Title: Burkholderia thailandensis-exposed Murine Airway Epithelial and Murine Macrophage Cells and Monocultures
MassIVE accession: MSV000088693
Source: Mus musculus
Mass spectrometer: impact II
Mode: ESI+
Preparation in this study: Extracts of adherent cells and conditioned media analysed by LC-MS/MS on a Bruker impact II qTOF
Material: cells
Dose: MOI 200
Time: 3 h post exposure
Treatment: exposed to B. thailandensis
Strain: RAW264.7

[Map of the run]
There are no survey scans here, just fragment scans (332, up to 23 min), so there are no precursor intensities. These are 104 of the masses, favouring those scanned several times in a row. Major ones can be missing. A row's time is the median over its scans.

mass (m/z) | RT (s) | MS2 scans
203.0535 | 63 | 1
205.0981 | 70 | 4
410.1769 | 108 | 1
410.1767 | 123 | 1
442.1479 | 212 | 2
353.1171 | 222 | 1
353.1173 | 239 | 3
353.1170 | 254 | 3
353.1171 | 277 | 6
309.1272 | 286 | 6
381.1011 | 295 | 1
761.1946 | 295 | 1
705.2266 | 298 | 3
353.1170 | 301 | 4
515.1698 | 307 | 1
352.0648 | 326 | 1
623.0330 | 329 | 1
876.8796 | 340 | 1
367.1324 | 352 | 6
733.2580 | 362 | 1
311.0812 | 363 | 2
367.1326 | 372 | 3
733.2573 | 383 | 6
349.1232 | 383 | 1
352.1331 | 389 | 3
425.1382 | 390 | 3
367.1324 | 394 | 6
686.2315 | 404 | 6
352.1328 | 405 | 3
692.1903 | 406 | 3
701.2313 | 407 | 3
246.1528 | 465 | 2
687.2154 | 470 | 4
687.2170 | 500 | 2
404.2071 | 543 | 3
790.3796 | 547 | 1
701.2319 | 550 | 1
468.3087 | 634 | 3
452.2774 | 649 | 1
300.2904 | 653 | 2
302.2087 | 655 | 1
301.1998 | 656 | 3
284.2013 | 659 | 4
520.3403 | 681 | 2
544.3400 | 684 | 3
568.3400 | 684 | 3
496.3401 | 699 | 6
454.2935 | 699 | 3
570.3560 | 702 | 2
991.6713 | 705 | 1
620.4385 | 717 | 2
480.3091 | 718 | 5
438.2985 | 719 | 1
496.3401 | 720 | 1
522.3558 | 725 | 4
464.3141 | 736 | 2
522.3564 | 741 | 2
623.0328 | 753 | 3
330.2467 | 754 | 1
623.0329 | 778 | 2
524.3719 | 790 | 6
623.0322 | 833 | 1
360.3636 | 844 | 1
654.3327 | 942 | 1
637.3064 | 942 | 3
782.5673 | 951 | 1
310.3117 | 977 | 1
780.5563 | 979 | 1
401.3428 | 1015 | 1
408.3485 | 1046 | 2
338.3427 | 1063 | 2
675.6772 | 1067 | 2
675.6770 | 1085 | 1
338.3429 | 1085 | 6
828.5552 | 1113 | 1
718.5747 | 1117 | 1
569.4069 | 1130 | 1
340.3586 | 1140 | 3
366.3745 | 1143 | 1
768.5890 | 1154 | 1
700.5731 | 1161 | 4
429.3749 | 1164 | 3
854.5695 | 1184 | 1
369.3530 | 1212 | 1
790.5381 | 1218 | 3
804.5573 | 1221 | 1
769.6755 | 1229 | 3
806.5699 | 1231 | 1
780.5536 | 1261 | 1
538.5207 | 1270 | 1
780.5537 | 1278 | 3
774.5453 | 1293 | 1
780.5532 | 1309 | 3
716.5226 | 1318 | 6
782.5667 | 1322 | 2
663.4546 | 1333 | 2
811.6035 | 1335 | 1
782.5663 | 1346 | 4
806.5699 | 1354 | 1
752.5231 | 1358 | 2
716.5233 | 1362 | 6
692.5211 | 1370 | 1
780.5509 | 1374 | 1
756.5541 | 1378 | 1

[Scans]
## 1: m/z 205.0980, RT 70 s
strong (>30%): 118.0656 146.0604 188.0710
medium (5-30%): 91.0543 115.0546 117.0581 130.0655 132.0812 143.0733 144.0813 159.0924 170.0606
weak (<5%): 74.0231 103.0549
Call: Level 2: Tryptophan | C11H12N2O2 | [M+H]+ | [nH]1cc(CC(N)C(=O)O)c2ccccc12. Belongs to Organoheterocyclic compounds > Indoles and derivatives.
Peaks:
- 91.0543 C7H7+ (C4H6N2O2 lost)
- 115.0546 C9H7+ (C2H6N2O2 lost)
- 118.0656 C8H8N+ from *c1c[nH]c2ccccc12
- 130.0655 C9H8N+ indolylmethyl (quinolinium)
- 132.0812 C9H10N+ from *Cc1c[nH]c2ccccc12
- 143.0733 C10H9N+•
- 144.0813 C10H10N+ (CH3NO2 lost)
- 146.0604 C9H8NO+ (C2H5NO lost)
- 159.0924 C10H11N2+ tryptophan immonium
- 170.0606 C11H8NO+ (H2O + NH3 lost)
- 188.0710 C11H10NO2+ (NH3 lost)

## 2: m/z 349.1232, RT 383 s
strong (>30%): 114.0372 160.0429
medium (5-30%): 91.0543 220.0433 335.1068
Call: Tentatively CC1(C)SC2C(NC(=O)CCc3ccccc3)C(=O)N2C1C(=O)O or a related isomer (C17H20N2O4S, [M+H]+). Confidence 0.51. Likely class: Peptidomimetics.
Peaks:
- 91.0543 C7H7+
- 114.0372 C5H8NS+
- 160.0429 C6H10NO2S+ (C11H11NO2 lost)
- 220.0433 C11H10NO2S+ (C6H11NO2 lost)
- 335.1068 C16H19N2O4S+ (CH2 lost)

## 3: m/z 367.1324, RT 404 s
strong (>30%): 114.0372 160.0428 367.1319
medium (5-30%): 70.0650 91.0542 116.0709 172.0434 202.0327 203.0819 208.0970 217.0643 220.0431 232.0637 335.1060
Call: [M+H]+ of C17H22N2O5S, probably COC(=O)C(NC(=O)Cc1ccccc1)C1NC(C(=O)O)C(C)(C)S1. Confidence 0.70. Likely class: Carboxylic acids and derivatives.
Possible structures for C17H22N2O5S [M+H]+ (probability):
- COC(=O)C(NC(=O)Cc1ccccc1)C1NC(C(=O)O)C(C)(C)S1: 0.70
- none of these: 0.30
Peaks:
- 70.0650 C4H8N+
- 91.0542 C7H7+ benzyl/tropylium
- 114.0372 C5H8NS+
- 116.0709 C5H10NO2+
- 160.0428 C6H10NO2S+ from *C1NC(C(=O)O)C(C)(C)S1
- 172.0434 C7H10NO2S+ (C10H13NO3 lost)
- 202.0327 C11H8NOS+ (C6H15NO4 lost)
- 203.0819 C11H11N2O2+ (C6H12O3S lost)
- 208.0970 C11H14NO3+ from *C(NC(=O)Cc1ccccc1)C(=O)OC
- 220.0431 C11H10NO2S+ (C6H13NO3 lost)
- 232.0637 C9H14NO4S+ from *C(C(=O)OC)C1NC(C(=O)O)C(C)(C)S1
- 335.1060 C16H19N2O4S+ (CH4O lost)
- 367.1319 C17H23N2O5S+ (precursor)

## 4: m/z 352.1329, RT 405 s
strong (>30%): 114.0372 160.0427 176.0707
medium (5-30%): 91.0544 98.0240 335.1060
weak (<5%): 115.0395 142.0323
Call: Putatively Penicillin G (C16H18N2O4S, [M+NH4]+): CC1(C)SC2C(NC(=O)Cc3ccccc3)C(=O)N2C1C(=O)O. Belongs to Organic acids and derivatives / Carboxylic acids and derivatives.
Peaks:
- 91.0544 C7H7+ benzyl/tropylium
- 98.0240 C4H4NO2+
- 114.0372 C5H8NS+
- 160.0427 C6H10NO2S+ (C10H12N2O2 lost)
- 176.0707 C10H10NO2+ (C6H12N2O2S lost)

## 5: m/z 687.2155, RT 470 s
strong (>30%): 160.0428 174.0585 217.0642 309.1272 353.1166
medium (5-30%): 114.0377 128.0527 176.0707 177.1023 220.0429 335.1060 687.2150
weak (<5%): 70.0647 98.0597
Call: Tentatively CC1(C)SC(C(NC(=O)Cc2ccccc2)C(=O)N2C(C(NC(=O)Cc3ccccc3)C(=O)O)SC(C)(C)C2C(=O)O)NC1C(=O)O or a related isomer (C32H38N4O9S2, [M+H]+). Confidence 0.54.
Peaks:
- 70.0647 C4H8N+
- 98.0597 C5H8NO+
- 114.0377 C5H8NS+
- 128.0527 C6H10NS+
- 160.0428 C6H10NO2S+
- 174.0585 C7H12NO2S+
- 176.0707 C10H10NO2+
- 177.1023 C10H13N2O+
- 220.0429 C11H10NO2S+
- 687.2150 C32H39N4O9S2+ (precursor)

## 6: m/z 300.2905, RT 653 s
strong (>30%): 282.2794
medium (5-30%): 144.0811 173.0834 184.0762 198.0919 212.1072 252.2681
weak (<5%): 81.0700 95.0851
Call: A weak lead: SPB 18:1;O2, C18H37NO2, [M+H]+. Confidence 0.56.
Peaks:
- 252.2681 C17H34N+ (CH4O2 lost)
- 282.2794 C18H36NO+ (H2O lost)

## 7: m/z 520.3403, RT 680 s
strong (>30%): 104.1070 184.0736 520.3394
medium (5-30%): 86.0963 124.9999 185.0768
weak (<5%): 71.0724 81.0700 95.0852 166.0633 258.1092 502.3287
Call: Level 3: LPC 18:2 | C26H50NO7P | [M+H]+. Double-bond position and branching are not determined.
Peaks:
- 86.0963 C5H12N+
- 104.1070 C5H14NO+
- 124.9999 C2H6O4P+
- 520.3394 C26H51NO7P+ (precursor)

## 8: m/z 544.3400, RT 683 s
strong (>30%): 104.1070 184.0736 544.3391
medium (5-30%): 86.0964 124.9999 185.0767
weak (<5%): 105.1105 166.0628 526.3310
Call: Lipid: LPC 20:4 (C28H50NO7P, [M+H]+).
Peaks:
- 86.0964 C5H12N+
- 104.1070 C5H14NO+
- 124.9999 C2H6O4P+
- 544.3391 C28H51NO7P+ (precursor)

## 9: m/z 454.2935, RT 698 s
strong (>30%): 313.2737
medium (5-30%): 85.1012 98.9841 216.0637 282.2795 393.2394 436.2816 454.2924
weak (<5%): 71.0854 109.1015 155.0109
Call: [M+H]+ of LPE 16:0, C21H44NO7P (rule-based lipid annotation).
Peaks:
- 71.0854 C5H11+
- 85.1012 C6H13+
- 98.9841 H4O4P+
- 109.1015 C8H13+
- 216.0637 C5H15NO6P+
- 282.2795 C18H36NO+ (C3H9O6P lost)
- 313.2737 C19H37O3+ (C2H8NO4P lost)
- 393.2394 C19H38O6P+ (C2H7NO lost)
- 436.2816 C21H43NO6P+ (H2O lost)
- 454.2924 C21H45NO7P+ (precursor)

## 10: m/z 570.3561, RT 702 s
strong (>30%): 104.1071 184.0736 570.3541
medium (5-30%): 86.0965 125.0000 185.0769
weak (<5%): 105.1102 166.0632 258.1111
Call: Fragments are those of a lysophosphatidylcholine. Mass fits LPC 22:5, C30H52NO7P, as [M+H]+.
Peaks:
- 86.0965 C5H12N+
- 104.1071 C5H14NO+
- 125.0000 C2H6O4P+
- 570.3541 C30H53NO7P+ (precursor)

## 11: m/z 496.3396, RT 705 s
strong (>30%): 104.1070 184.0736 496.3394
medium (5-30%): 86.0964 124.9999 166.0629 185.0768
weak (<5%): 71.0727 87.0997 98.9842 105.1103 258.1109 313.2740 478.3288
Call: [M+H]+ of LPC 16:0, C24H50NO7P (rule-based lipid annotation).
Peaks:
- 86.0964 C5H12N+
- 104.1070 C5H14NO+
- 124.9999 C2H6O4P+
- 166.0629 C5H13NO3P+
- 313.2740 C19H37O3+ (C5H14NO4P lost)
- 478.3288 C24H49NO6P+ (H2O lost)
- 496.3394 C24H51NO7P+ (precursor)

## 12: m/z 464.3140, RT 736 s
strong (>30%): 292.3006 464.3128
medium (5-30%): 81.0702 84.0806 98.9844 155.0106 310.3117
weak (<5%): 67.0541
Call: Tentative: LPE O-18:2 (C23H46NO6P, [M+H]+). Class: ether lysophosphatidylethanolamine.
Peaks:
- 81.0702 C6H9+
- 84.0806 C5H10N+
- 98.9844 H4O4P+
- 155.0106 C3H8O5P+
- 292.3006 C20H38N+ (C3H9O6P lost)
- 310.3117 C20H40NO+ (C3H7O5P lost)
- 464.3128 C23H47NO6P+ (precursor)

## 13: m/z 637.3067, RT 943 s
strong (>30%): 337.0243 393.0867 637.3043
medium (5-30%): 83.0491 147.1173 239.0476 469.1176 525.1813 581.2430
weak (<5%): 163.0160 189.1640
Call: Tentatively CC(C)(C)c1ccc(OP2(=O)OCC3(CO2)COP(=O)(Oc2ccc(C(C)(C)C)cc2C(C)(C)C)OC3)c(C(C)(C)C)c1 (C33H50O8P2, [M+H]+). Confidence 0.64.
Possible structures for C33H50O8P2 [M+H]+ (probability):
- CC(C)(C)c1ccc(OP2(=O)OCC3(CO2)COP(=O)(Oc2ccc(C(C)(C)C)cc2C(C)(C)C)OC3)c(C(C)(C)C)c1: 0.64
- none of these: 0.36
Peaks:
- 83.0491 C5H7O+
- 147.1173 C11H15+
- 163.0160 C5H8O4P+
- 189.1640 C14H21+
- 239.0476 C11H12O4P+
- 337.0243 C11H15O8P2+
- 393.0867 C15H23O8P2+
- 469.1176 C21H27O8P2+ (C12H24 lost)
- 525.1813 C25H35O8P2+ (C8H16 lost)
- 581.2430 C29H43O8P2+ (C4H8 lost)
- 637.3043 C33H51O8P2+ (precursor)

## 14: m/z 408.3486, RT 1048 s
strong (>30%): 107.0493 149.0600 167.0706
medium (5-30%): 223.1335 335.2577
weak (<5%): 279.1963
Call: [M+NH4]+ of C25H42O3; probably Octyl-3,5-di-tert-butyl-4-hydroxyhydrocinnamate, CCCCCCCCOC(=O)CCc1cc(C(C)(C)C)c(O)c(C(C)(C)C)c1 or a near isomer. Confidence 0.78.
Possible structures for C25H42O3 [M+NH4]+ (probability):
- Octyl-3,5-di-tert-butyl-4-hydroxyhydrocinnamate, CCCCCCCCOC(=O)CCc1cc(C(C)(C)C)c(O)c(C(C)(C)C)c1: 0.40
- 2-ethylhexyl 3-(3,5-ditert-butyl-4-hydroxyphenyl)propanoate, CCCCC(CC)COC(=O)CCc1cc(C(C)(C)C)c(O)c(C(C)(C)C)c1: 0.09
- CC(C)CCCCCOC(=O)CCc1cc(C(C)(C)C)c(O)c(C(C)(C)C)c1: 0.03
- none of these: 0.48
Peaks:
- 107.0493 C7H7O+
- 149.0600 C9H9O2+
- 167.0706 C9H11O3+
- 223.1335 C13H19O3+ (C12H27N lost)
- 335.2577 C21H35O3+ (C4H11N lost)

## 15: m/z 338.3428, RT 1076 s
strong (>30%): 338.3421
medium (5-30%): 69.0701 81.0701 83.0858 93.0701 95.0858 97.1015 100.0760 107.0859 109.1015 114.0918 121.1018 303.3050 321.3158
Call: [M+H]+ of C22H43NO. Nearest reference: FA 22:1 amide; the fit is partial. Class: fatty acid amide.
Peaks:
- 69.0701 C5H9+
- 81.0701 C6H9+
- 83.0858 C6H11+
- 93.0701 C7H9+
- 95.0858 C7H11+
- 97.1015 C7H13+
- 100.0760 C5H10NO+
- 107.0859 C8H11+
- 109.1015 C8H13+
- 114.0918 C6H12NO+
- 121.1018 C9H13+
- 303.3050 C22H39+ (H2O + NH3 lost)
- 321.3158 C22H41O+ (NH3 lost)
- 338.3421 C22H44NO+ (precursor)

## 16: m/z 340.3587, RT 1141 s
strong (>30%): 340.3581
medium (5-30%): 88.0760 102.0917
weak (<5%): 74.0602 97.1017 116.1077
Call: Tentatively Docosanamide, CCCCCCCCCCCCCCCCCCCCCC(N)=O or a related isomer (C22H45NO, [M+H]+). Confidence 0.69. Likely class: Fatty Acyls.
Peaks:
- 74.0602 C3H8NO+
- 88.0760 C4H10NO+
- 97.1017 C7H13+
- 102.0917 C5H12NO+
- 116.1077 C6H14NO+
- 340.3581 C22H46NO+ (precursor)

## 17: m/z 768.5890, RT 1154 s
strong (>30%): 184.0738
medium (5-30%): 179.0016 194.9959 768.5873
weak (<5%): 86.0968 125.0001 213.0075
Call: ether phosphatidylcholine; PC O-36:4; C44H82NO7P; [M+H]+.

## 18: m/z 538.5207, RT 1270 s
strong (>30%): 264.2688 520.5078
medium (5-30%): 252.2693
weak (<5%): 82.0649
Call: A weak lead: Cer 34:1;O2, C34H67NO3, [M+H]+. Confidence 0.65.
Peaks:
- 252.2693 C17H34N+
- 264.2688 C18H34N+
- 520.5078 C34H66NO2+ (H2O lost)

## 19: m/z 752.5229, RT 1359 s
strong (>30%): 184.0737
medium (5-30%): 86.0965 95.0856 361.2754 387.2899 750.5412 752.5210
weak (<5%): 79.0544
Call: Fragments are those of a phosphatidylcholine. Mass fits PC 34:5, C42H74NO8P, as [M+H]+.
Peaks:
- 79.0544 C6H7+
- 86.0965 C5H12N+
- 95.0856 C7H11+
- 387.2899 C25H39O3+
- 752.5210 C42H75NO8P+ (precursor)

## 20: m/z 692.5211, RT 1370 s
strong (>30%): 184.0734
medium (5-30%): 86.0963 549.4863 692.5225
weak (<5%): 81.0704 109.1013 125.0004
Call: Lipid: PC 29:0 (C37H74NO8P, [M+H]+).
Peaks:
- 86.0963 C5H12N+
- 125.0004 C2H6O4P+
- 549.4863 C35H65O4+
- 692.5225 C37H75NO8P+ (precursor)

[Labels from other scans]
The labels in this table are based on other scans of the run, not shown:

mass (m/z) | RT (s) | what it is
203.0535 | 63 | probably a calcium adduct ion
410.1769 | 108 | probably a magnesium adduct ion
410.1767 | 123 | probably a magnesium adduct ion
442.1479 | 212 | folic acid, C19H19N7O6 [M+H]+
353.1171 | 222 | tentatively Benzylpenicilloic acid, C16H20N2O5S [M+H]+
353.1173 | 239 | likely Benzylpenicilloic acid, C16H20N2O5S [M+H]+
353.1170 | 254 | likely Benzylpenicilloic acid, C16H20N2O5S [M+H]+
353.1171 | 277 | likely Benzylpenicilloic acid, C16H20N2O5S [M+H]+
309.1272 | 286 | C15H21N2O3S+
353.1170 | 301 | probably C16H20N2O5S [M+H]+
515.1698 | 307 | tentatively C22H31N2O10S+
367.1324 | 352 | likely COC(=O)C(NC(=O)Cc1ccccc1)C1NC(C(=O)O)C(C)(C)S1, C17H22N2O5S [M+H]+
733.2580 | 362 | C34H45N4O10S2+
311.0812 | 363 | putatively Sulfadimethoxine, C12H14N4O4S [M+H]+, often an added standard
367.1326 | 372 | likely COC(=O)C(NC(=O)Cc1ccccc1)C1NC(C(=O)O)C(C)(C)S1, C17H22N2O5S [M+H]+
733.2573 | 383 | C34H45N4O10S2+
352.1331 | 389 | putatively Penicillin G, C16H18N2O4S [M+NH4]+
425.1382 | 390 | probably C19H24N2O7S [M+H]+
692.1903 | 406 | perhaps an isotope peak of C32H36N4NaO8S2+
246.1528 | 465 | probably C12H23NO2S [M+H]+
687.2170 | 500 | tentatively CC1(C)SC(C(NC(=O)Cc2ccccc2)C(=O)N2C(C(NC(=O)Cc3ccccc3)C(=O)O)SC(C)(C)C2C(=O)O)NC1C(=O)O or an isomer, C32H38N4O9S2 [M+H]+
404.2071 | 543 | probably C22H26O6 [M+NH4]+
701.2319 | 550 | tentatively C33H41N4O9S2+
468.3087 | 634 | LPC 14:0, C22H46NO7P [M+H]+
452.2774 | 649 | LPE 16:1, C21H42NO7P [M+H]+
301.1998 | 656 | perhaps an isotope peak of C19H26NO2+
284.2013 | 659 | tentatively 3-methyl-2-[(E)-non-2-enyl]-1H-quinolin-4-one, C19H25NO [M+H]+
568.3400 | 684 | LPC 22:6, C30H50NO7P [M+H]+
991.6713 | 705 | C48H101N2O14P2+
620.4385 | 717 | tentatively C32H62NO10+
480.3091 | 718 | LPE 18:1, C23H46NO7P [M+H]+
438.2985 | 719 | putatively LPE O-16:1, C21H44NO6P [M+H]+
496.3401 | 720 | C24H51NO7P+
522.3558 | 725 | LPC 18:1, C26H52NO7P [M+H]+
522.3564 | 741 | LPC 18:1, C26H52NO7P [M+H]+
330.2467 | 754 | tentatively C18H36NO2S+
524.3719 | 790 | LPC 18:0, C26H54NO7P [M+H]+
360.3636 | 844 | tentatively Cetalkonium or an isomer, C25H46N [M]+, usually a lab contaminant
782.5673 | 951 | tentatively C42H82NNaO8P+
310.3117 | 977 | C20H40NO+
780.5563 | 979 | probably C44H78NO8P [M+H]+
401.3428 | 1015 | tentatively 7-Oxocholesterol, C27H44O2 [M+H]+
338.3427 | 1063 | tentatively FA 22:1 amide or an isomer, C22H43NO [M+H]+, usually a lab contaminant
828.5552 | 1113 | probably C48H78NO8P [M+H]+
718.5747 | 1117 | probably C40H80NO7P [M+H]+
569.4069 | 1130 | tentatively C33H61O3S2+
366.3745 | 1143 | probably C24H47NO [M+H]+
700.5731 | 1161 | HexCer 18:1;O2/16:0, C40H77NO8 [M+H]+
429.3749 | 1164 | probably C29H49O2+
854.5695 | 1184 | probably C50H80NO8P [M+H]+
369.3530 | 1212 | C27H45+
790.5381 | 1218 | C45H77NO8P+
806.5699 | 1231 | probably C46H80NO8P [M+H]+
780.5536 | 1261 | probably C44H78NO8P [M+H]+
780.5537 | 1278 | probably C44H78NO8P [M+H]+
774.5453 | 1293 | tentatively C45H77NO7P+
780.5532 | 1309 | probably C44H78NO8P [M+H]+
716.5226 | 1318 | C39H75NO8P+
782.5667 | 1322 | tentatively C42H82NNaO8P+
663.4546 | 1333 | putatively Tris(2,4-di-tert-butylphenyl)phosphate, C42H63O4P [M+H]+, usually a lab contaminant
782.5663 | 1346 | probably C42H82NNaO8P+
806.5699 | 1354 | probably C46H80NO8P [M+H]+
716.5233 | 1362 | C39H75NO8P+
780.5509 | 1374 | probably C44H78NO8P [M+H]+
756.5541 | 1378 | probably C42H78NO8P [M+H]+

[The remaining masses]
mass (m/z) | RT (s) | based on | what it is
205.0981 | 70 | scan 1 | putatively Tryptophan, C11H12N2O2 [M+H]+
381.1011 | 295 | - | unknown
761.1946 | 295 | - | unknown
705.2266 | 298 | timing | probably [2M+H]+ of the molecule that gives 353.1170 (C16H20N2O5S)
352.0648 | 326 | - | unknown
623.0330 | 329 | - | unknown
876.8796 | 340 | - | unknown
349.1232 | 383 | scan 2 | tentatively CC1(C)SC2C(NC(=O)CCc3ccccc3)C(=O)N2C1C(=O)O or an isomer, C17H20N2O4S [M+H]+
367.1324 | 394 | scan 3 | likely COC(=O)C(NC(=O)Cc1ccccc1)C1NC(C(=O)O)C(C)(C)S1, C17H22N2O5S [M+H]+
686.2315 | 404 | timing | probably [2M+NH4]+ of the molecule that gives 352.1328 (putatively Penicillin G)
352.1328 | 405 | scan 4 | putatively Penicillin G, C16H18N2O4S [M+NH4]+
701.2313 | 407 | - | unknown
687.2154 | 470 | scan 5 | tentatively CC1(C)SC(C(NC(=O)Cc2ccccc2)C(=O)N2C(C(NC(=O)Cc3ccccc3)C(=O)O)SC(C)(C)C2C(=O)O)NC1C(=O)O or an isomer, C32H38N4O9S2 [M+H]+
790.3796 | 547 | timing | probably [2M+NH4]+ of the molecule that gives 404.2071 (C22H26O6)
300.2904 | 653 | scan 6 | tentatively SPB 18:1;O2, C18H37NO2 [M+H]+
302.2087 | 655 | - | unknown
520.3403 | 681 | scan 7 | LPC 18:2, C26H50NO7P [M+H]+
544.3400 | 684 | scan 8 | LPC 20:4, C28H50NO7P [M+H]+
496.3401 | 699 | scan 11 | LPC 16:0, C24H50NO7P [M+H]+
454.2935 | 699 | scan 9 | LPE 16:0, C21H44NO7P [M+H]+
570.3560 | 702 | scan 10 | LPC 22:5, C30H52NO7P [M+H]+
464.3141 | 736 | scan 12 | tentatively LPE O-18:2 or an isomer, C23H46NO6P [M+H]+
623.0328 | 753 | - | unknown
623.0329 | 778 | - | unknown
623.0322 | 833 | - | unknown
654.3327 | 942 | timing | probably [M+NH4]+ of the molecule that gives 637.3064 (C33H50O8P2), usually a lab contaminant
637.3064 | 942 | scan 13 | tentatively CC(C)(C)c1ccc(OP2(=O)OCC3(CO2)COP(=O)(Oc2ccc(C(C)(C)C)cc2C(C)(C)C)OC3)c(C(C)(C)C)c1, C33H50O8P2 [M+H]+, usually a lab contaminant
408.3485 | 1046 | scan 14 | likely Octyl-3,5-di-tert-butyl-4-hydroxyhydrocinnamate or an isomer, C25H42O3 [M+NH4]+, usually a lab contaminant
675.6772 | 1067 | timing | probably [2M+H]+ of the molecule that gives 338.3427 (tentatively FA 22:1 amide or an isomer), usually a lab contaminant
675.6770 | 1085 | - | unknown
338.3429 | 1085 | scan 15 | tentatively FA 22:1 amide or an isomer, C22H43NO [M+H]+, usually a lab contaminant
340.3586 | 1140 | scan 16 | tentatively Docosanamide or an isomer, C22H45NO [M+H]+, usually a lab contaminant
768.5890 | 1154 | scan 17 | PC O-36:4, C44H82NO7P [M+H]+
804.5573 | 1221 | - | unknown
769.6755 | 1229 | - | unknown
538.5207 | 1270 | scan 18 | tentatively Cer 34:1;O2, C34H67NO3 [M+H]+
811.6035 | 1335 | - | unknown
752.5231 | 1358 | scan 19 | PC 34:5, C42H74NO8P [M+H]+
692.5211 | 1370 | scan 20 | PC 29:0, C37H74NO8P [M+H]+

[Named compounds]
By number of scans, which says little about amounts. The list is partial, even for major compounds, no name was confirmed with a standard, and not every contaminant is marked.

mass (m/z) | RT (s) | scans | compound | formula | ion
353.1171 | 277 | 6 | likely Benzylpenicilloic acid | C16H20N2O5S | [M+H]+
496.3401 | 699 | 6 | LPC 16:0 | C24H50NO7P | [M+H]+
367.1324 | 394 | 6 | likely COC(=O)C(NC(=O)Cc1ccccc1)C1NC(C(=O)O)C(C)(C)S1 | C17H22N2O5S | [M+H]+
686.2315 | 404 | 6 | putatively Penicillin G | C16H18N2O4S | probably [2M+NH4]+
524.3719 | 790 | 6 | LPC 18:0 | C26H54NO7P | [M+H]+
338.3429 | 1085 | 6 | tentatively FA 22:1 amide or an isomer, usually a lab contaminant | C22H43NO | [M+H]+
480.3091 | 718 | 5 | LPE 18:1 | C23H46NO7P | [M+H]+
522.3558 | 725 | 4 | LPC 18:1 | C26H52NO7P | [M+H]+
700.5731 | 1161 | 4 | HexCer 18:1;O2/16:0 | C40H77NO8 | [M+H]+
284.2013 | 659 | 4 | tentatively 3-methyl-2-[(E)-non-2-enyl]-1H-quinolin-4-one | C19H25NO | [M+H]+
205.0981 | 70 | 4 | putatively Tryptophan | C11H12N2O2 | [M+H]+
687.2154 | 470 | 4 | tentatively CC1(C)SC(C(NC(=O)Cc2ccccc2)C(=O)N2C(C(NC(=O)Cc3ccccc3)C(=O)O)SC(C)(C)C2C(=O)O)NC1C(=O)O or an isomer | C32H38N4O9S2 | [M+H]+
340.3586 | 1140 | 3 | tentatively Docosanamide or an isomer, usually a lab contaminant | C22H45NO | [M+H]+
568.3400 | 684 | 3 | LPC 22:6 | C30H50NO7P | [M+H]+
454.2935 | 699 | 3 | LPE 16:0 | C21H44NO7P | [M+H]+
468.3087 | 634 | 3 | LPC 14:0 | C22H46NO7P | [M+H]+
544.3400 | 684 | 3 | LPC 20:4 | C28H50NO7P | [M+H]+
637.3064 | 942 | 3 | tentatively CC(C)(C)c1ccc(OP2(=O)OCC3(CO2)COP(=O)(Oc2ccc(C(C)(C)C)cc2C(C)(C)C)OC3)c(C(C)(C)C)c1, usually a lab contaminant | C33H50O8P2 | [M+H]+
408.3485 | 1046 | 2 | likely Octyl-3,5-di-tert-butyl-4-hydroxyhydrocinnamate or an isomer, usually a lab contaminant | C25H42O3 | [M+NH4]+
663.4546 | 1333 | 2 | putatively Tris(2,4-di-tert-butylphenyl)phosphate, usually a lab contaminant | C42H63O4P | [M+H]+
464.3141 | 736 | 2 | tentatively LPE O-18:2 or an isomer | C23H46NO6P | [M+H]+
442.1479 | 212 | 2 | folic acid | C19H19N7O6 | [M+H]+
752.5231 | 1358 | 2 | PC 34:5 | C42H74NO8P | [M+H]+
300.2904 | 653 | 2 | tentatively SPB 18:1;O2 | C18H37NO2 | [M+H]+
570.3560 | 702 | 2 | LPC 22:5 | C30H52NO7P | [M+H]+
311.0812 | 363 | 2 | putatively Sulfadimethoxine, often an added standard | C12H14N4O4S | [M+H]+
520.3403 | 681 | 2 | LPC 18:2 | C26H50NO7P | [M+H]+
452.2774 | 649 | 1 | LPE 16:1 | C21H42NO7P | [M+H]+
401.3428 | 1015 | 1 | tentatively 7-Oxocholesterol | C27H44O2 | [M+H]+
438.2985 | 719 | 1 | putatively LPE O-16:1 | C21H44NO6P | [M+H]+
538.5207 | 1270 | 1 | tentatively Cer 34:1;O2 | C34H67NO3 | [M+H]+
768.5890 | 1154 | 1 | PC O-36:4 | C44H82NO7P | [M+H]+
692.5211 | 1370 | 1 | PC 29:0 | C37H74NO8P | [M+H]+
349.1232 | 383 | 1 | tentatively CC1(C)SC2C(NC(=O)CCc3ccccc3)C(=O)N2C1C(=O)O or an isomer | C17H20N2O4S | [M+H]+
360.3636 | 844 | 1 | tentatively Cetalkonium or an isomer, usually a lab contaminant | C25H46N | [M]+